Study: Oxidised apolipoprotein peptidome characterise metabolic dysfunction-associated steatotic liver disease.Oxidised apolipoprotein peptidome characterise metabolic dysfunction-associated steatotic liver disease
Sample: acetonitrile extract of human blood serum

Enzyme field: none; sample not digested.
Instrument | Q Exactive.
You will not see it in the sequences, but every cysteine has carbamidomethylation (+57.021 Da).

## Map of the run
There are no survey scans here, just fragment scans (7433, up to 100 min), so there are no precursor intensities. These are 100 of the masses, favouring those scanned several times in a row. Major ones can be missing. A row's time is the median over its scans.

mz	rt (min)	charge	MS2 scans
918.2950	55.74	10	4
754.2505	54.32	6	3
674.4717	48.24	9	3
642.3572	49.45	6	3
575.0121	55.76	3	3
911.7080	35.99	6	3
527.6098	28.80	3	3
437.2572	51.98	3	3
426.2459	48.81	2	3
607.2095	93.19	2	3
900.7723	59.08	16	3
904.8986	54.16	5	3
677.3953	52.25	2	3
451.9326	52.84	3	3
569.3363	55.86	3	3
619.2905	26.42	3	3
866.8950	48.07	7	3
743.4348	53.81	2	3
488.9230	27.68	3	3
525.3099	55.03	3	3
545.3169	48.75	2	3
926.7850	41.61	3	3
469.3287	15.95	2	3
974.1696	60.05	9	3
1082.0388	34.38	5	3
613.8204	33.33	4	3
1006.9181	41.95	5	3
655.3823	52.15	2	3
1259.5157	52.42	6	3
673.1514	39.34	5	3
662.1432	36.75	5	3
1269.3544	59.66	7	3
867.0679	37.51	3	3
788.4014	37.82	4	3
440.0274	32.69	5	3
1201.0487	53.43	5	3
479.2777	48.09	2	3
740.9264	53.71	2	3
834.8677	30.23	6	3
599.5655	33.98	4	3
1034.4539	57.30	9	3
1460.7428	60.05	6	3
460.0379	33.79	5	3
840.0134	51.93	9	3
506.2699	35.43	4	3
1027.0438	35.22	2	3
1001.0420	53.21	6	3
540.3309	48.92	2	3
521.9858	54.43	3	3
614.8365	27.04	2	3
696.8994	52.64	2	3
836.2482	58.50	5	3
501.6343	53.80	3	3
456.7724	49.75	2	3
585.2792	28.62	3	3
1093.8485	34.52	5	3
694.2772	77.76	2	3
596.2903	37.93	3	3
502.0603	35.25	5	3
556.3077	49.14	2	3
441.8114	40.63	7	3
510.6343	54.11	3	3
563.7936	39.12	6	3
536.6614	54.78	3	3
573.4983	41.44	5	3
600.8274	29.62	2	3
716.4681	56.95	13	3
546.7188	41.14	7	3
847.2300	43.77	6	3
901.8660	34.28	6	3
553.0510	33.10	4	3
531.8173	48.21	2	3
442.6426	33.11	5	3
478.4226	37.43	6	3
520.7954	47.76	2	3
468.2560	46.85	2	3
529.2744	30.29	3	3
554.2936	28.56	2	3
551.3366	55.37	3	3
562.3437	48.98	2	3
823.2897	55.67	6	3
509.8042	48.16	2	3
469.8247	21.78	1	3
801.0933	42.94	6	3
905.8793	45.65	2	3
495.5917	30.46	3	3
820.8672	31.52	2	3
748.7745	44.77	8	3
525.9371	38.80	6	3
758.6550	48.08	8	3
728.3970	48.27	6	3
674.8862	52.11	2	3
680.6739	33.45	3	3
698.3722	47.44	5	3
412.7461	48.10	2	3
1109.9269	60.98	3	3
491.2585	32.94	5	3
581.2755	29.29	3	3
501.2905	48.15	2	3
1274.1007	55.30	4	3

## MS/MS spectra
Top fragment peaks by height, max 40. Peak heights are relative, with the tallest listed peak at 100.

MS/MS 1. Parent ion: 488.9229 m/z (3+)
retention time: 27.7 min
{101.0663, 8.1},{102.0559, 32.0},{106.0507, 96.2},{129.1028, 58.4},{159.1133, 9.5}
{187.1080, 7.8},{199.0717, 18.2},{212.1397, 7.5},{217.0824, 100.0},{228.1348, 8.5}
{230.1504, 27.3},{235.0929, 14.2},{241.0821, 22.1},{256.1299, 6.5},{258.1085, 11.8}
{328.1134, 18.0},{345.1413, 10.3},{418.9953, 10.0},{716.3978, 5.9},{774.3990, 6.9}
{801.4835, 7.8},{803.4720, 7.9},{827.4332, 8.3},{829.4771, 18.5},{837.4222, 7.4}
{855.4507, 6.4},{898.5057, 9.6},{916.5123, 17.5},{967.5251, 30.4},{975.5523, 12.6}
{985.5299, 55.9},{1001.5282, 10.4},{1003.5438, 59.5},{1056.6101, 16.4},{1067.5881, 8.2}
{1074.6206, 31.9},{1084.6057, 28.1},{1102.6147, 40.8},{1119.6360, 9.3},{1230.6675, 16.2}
Marked peaks:
y1 106.0507
y2 235.0929
b2 230.1504
b7 716.3978
b8 829.4771
b9 916.5123
b10 1003.5438
b11 1102.6147
b12 1230.6675
y2-H2O 217.0824
y3-H2O 345.1413
b2-H2O 212.1397
b9-H2O 898.5057
b10-H2O 985.5299
b11-H2O 1084.6057
a8 801.4835
a10 975.5523
a11 1074.6206
internal SV-CO 159.1133
internal SV 187.1080
internal VQ 228.1348
internal QE 258.1085
imm E 102.0559
Suggested sequence: TKTAKDALSSVQES [99%]
Protein: Apolipoprotein C-III (APOC3, P02656)

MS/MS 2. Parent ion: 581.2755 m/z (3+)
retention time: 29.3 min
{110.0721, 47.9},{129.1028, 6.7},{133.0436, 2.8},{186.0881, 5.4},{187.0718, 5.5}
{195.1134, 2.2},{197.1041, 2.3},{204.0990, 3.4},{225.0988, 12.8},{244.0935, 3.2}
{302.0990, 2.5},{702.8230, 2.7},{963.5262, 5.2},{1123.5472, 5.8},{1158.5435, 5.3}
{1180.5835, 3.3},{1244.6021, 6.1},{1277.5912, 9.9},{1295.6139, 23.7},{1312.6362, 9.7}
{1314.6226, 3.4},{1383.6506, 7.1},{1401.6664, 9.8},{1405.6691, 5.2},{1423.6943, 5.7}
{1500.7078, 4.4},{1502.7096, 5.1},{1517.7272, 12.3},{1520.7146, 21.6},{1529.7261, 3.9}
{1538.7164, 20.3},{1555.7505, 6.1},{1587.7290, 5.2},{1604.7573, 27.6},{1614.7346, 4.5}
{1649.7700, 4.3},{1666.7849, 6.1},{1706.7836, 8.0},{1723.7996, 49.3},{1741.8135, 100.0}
Marked peaks:
y2 204.0990
y11 1244.6021
y12++ 702.8230
y13 1517.7272
y14 1604.7573
b2 225.0988
b8 963.5262
b9 1123.5472
b10 1180.5835
b11 1295.6139
b12 1423.6943
b13 1538.7164
b14 1666.7849
y2-H2O 186.0881
y2-NH3 187.0718
y3-NH3 302.0990
y13-NH3 1500.7078
y14-NH3 1587.7290
b11-H2O 1277.5912
b12-H2O 1405.6691
b13-H2O 1520.7146
b14-NH3 1649.7700
a2 197.1041
precursor 1741.8135
internal DQ 244.0935
imm H 110.0721
imm C(cam) 133.0436
Suggested sequence: HSLCPRLVCGDKDQG [99%]
Protein: Apolipoprotein C-IV (APOC4, P55056)

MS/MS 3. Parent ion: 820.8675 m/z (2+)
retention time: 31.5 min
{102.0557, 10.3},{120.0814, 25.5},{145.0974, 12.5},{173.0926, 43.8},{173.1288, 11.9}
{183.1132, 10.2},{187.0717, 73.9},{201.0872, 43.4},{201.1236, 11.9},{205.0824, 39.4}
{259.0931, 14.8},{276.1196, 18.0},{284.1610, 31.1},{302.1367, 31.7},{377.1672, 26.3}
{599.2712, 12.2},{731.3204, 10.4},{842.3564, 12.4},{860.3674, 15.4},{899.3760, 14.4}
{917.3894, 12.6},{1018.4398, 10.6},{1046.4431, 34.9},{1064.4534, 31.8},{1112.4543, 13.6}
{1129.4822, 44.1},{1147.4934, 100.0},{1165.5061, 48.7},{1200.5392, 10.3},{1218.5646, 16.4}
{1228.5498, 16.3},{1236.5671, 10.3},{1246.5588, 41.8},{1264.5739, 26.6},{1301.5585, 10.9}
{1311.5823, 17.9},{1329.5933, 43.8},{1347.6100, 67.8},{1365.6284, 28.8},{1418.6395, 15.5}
Marked peaks:
y2 205.0824
y3 276.1196
y4 377.1672
b2 259.0931
b6 731.3204
b7 860.3674
b8 917.3894
b9 1064.4534
b10 1165.5061
b11 1264.5739
b12 1365.6284
y2-H2O 187.0717
b5-H2O 599.2712
b7-H2O 842.3564
b8-H2O 899.3760
b9-H2O 1046.4431
b10-H2O 1147.4934
b11-H2O 1246.5588
b12-H2O 1347.6100
b13-H2O 1418.6395
a1 102.0557
internal TA-CO 145.0974
internal TA 173.0926
internal TV-CO 173.1288
internal TV-H2O 183.1132
internal AE 201.0872
internal TV 201.1236
internal TAE 302.1367
imm F 120.0814
Suggested sequence: EETKENEGFTVTAEG [99%]
Protein: Complement C3 (C3, P01024)

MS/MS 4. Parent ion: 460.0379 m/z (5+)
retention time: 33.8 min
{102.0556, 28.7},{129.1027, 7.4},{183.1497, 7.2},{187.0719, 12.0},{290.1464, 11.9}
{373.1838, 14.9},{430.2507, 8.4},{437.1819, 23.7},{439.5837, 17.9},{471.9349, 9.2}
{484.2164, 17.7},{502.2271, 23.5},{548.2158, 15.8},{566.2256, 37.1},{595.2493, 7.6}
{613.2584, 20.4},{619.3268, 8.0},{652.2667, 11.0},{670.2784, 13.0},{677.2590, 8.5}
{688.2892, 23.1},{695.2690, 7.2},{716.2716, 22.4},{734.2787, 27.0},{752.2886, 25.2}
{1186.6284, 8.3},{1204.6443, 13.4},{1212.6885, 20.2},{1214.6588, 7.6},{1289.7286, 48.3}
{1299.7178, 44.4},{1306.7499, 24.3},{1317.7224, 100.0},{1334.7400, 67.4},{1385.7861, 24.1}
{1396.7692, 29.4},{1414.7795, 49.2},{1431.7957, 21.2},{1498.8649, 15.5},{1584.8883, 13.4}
Marked peaks:
y2 290.1464
y3 437.1819
y4 566.2256
y5 695.2690
y6 752.2886
b11 1334.7400
b12 1431.7957
y3-CH4SO 373.1838
y4-CH4SO 502.2271
y4-H2O 548.2158
y5-H2O 677.2590
y6-CH4SO 688.2892
y6-H2O 734.2787
b5-NH3 619.3268
b11-NH3 1317.7224
b12-NH3 1414.7795
b14-NH3 1584.8883
a11 1306.7499
internal GE 187.0719
imm E 102.0556
Suggested sequence: QKLHELQEKLSPLGEEM[Oxidation]RD [90%]
Protein: Apolipoprotein A-I (APOA1, P02647)

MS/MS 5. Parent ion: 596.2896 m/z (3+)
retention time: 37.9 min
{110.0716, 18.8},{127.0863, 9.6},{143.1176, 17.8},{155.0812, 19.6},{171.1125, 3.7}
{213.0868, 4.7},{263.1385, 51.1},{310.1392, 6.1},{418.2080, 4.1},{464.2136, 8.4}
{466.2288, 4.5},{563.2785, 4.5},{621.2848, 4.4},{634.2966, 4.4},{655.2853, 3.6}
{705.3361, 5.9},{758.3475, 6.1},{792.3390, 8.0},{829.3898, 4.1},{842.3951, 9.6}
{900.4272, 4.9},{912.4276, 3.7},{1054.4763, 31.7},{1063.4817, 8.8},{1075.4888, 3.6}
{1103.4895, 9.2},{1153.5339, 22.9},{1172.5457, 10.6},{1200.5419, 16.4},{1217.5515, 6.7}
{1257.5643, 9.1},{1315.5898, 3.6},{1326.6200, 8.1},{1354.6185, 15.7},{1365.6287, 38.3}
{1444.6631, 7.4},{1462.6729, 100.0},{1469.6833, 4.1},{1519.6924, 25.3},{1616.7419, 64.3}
Marked peaks:
y2 263.1385
y5 634.2966
y6 705.3361
y7 842.3951
y9 1054.4763
y10 1153.5339
y12 1365.6287
y13 1462.6729
y14 1519.6924
y15 1616.7419
b2 171.1125
y13-H2O 1444.6631
a2 143.1176
internal PG-CO 127.0863
internal PG 155.0812
internal PD 213.0868
internal PPD 310.1392
internal PGPPD 464.2136
internal PGPPDV 563.2785
internal PPDVPD 621.2848
internal PDHAAY 655.2853
imm H 110.0716
Suggested sequence: GLPGPPDVPDHAAYHPF [99%]
Protein: Inter-alpha-trypsin inhibitor heavy chain H4 (ITIH4, Q14624)

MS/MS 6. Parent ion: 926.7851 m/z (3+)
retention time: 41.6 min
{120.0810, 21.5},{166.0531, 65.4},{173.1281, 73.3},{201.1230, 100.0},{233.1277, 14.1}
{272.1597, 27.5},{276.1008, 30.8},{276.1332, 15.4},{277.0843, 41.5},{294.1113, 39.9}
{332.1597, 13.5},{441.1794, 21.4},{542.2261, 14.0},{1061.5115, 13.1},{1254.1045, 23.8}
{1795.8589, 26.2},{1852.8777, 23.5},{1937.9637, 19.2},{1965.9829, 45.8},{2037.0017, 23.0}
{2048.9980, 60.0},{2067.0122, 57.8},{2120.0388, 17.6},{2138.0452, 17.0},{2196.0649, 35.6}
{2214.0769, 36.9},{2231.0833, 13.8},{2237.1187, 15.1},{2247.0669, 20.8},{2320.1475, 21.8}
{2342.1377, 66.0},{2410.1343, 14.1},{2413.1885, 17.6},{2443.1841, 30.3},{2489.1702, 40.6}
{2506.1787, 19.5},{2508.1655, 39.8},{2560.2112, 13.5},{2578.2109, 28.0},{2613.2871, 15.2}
Marked peaks:
y1 166.0531
y2 294.1113
y3 441.1794
y4 542.2261
y19 2247.0669
y20 2410.1343
y21++ 1254.1045
y22 2578.2109
b2 201.1230
b3 272.1597
b17 1937.9637
b18 2067.0122
b20 2237.1187
b23 2613.2871
y2-H2O 276.1008
y2-NH3 277.0843
y21-CH4SO 2443.1841
y21-H2O 2489.1702
y22-H2O 2560.2112
b18-H2O 2048.9980
b21-H2O 2320.1475
a2 173.1281
internal FQ 276.1332
internal APY 332.1597
imm F 120.0810
Suggested sequence: SLAPYAQDTQEKLNHQLEGLTFQM[Oxidation] [90%]
Protein: Apolipoprotein A-IV (APOA4, P06727)

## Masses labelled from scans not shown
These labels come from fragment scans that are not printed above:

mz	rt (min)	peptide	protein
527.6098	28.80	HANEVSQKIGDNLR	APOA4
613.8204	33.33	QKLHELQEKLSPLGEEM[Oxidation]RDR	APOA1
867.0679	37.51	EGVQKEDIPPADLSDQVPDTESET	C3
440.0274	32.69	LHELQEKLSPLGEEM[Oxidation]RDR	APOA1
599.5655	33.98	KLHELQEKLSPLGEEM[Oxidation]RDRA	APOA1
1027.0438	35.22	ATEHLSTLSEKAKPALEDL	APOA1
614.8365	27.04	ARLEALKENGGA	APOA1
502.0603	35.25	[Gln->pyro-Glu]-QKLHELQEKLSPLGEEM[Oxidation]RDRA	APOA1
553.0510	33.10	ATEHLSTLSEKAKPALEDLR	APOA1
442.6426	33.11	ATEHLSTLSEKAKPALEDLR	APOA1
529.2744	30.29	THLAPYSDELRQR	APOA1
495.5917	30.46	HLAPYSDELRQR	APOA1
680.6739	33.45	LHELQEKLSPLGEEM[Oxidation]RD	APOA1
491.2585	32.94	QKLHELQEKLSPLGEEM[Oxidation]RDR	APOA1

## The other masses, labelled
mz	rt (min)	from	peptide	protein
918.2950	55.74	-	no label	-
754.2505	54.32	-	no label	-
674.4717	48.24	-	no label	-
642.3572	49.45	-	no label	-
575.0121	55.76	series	likely an ethoxylated polymer, one of a series with steps of C2H4O	-
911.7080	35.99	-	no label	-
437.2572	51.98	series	likely an ethoxylated polymer, one of a series with steps of C2H4O	-
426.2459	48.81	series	likely an ethoxylated polymer, one of a series with steps of C2H4O	-
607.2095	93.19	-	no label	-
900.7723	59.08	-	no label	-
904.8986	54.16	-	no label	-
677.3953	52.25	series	likely an ethoxylated polymer, one of a series with steps of C2H4O	-
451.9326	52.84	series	likely an ethoxylated polymer, one of a series with steps of C2H4O	-
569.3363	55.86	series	likely an ethoxylated polymer, one of a series with steps of C2H4O	-
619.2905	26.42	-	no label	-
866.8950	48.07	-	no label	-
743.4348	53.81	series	likely an ethoxylated polymer, one of a series with steps of C2H4O	-
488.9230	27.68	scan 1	TKTAKDALSSVQES	APOC3
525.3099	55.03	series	likely an ethoxylated polymer, one of a series with steps of C2H4O	-
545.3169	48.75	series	likely an ethoxylated polymer, one of a series with steps of C2H4O	-
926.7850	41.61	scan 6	SLAPYAQDTQEKLNHQLEGLTFQM[Oxidation]	APOA4
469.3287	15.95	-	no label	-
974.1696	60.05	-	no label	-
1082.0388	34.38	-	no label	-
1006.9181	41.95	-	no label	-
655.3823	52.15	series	likely an ethoxylated polymer, one of a series with steps of C2H4O	-
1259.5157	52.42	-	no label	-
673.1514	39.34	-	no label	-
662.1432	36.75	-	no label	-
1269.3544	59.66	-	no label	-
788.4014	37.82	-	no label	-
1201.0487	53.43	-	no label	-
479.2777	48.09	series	likely an ethoxylated polymer, one of a series with steps of C2H4O	-
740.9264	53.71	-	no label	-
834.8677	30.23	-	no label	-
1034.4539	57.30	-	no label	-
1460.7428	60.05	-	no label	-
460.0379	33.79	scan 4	QKLHELQEKLSPLGEEM[Oxidation]RD	APOA1
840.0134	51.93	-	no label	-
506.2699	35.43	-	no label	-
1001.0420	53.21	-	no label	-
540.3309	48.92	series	likely an ethoxylated polymer, one of a series with steps of C2H4O	-
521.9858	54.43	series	likely an ethoxylated polymer, one of a series with steps of C2H4O	-
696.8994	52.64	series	likely an ethoxylated polymer, one of a series with steps of C2H4O	-
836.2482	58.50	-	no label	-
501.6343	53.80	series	likely an ethoxylated polymer, one of a series with steps of C2H4O	-
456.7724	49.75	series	likely an ethoxylated polymer, one of a series with steps of C2H4O	-
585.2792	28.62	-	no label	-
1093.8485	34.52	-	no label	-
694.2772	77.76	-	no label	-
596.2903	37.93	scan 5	GLPGPPDVPDHAAYHPF	ITIH4
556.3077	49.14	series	likely an ethoxylated polymer, one of a series with steps of C2H4O	-
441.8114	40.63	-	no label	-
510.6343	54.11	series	likely an ethoxylated polymer, one of a series with steps of C2H4O	-
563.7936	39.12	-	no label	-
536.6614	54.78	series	likely an ethoxylated polymer, one of a series with steps of C2H4O	-
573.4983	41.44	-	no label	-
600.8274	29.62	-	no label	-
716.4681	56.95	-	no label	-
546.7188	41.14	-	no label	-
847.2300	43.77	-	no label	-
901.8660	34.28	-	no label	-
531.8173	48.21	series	likely an ethoxylated polymer, one of a series with steps of C2H4O	-
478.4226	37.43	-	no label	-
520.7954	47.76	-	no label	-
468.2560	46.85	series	likely an ethoxylated polymer, one of a series with steps of C2H4O	-
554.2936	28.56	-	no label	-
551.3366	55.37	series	likely an ethoxylated polymer, one of a series with steps of C2H4O	-
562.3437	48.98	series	likely an ethoxylated polymer, one of a series with steps of C2H4O	-
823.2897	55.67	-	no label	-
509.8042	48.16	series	likely an ethoxylated polymer, one of a series with steps of C2H4O	-
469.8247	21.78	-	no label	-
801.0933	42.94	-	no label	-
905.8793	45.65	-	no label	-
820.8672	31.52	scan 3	EETKENEGFTVTAEG	C3
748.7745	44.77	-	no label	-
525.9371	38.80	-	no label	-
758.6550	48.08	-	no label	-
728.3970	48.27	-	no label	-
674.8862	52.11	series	likely an ethoxylated polymer, one of a series with steps of C2H4O	-
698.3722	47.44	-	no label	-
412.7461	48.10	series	likely an ethoxylated polymer, one of a series with steps of C2H4O	-
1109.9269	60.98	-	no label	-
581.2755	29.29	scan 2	HSLCPRLVCGDKDQG	APOC4
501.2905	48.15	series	likely an ethoxylated polymer, one of a series with steps of C2H4O	-
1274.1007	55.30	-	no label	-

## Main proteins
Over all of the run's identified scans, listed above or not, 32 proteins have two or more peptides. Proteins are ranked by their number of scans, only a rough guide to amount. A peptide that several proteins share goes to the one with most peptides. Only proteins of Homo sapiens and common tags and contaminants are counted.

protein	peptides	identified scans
Apolipoprotein A-I (APOA1, P02647)	159	417
Apolipoprotein A-IV (APOA4, P06727)	86	135
Apolipoprotein E (APOE, P02649)	50	77
Apolipoprotein C-III (APOC3, P02656)	33	70
Complement C4-A (C4A, P0C0L4) (or a close relative)	18	55
Kininogen-1 (KNG1, P01042)	16	52
Apolipoprotein C-I (APOC1, P02654)	28	45
Complement C3 (C3, P01024)	19	33
Inter-alpha-trypsin inhibitor heavy chain H4 (ITIH4, Q14624)	14	31
Apolipoprotein A-II (APOA2, P02652)	17	29
Apolipoprotein C-II (APOC2, P02655)	21	27
Fibrinogen alpha chain (FGA, P02671)	19	25
Transthyretin (TTR, P02766)	16	20
Apolipoprotein B-100 (APOB, P04114)	12	16
Apolipoprotein C-IV (APOC4, P55056)	5	16
Serglycin (SRGN, P10124)	9	10
Prothrombin (F2, P00734)	8	8
Apolipoprotein F (APOF, Q13790)	6	8
Clusterin (CLU, P10909)	5	8
Thymosin beta-4 (TMSB4X, P62328)	6	7
Inter-alpha-trypsin inhibitor heavy chain H2 (ITIH2, P19823)	5	6
Vitronectin (VTN, P04004)	4	6
Apolipoprotein L1 (APOL1, O14791)	3	5
Alpha-1-antitrypsin (SERPINA1, P01009)	3	4
Albumin (ALB, P02768)	3	4
Alpha-2-HS-glycoprotein (AHSG, P02765)	3	4
Complement C1s subcomponent (C1S, P09871)	2	4
Fibronectin (FN1, P02751)	2	4
Coagulation factor XIII A chain (F13A1, P00488)	3	3
Thrombospondin-1 (THBS1, P07996)	2	3
Fibrinogen beta chain (FGB, P02675)	2	2
Multimerin-1 (MMRN1, Q13201)	2	2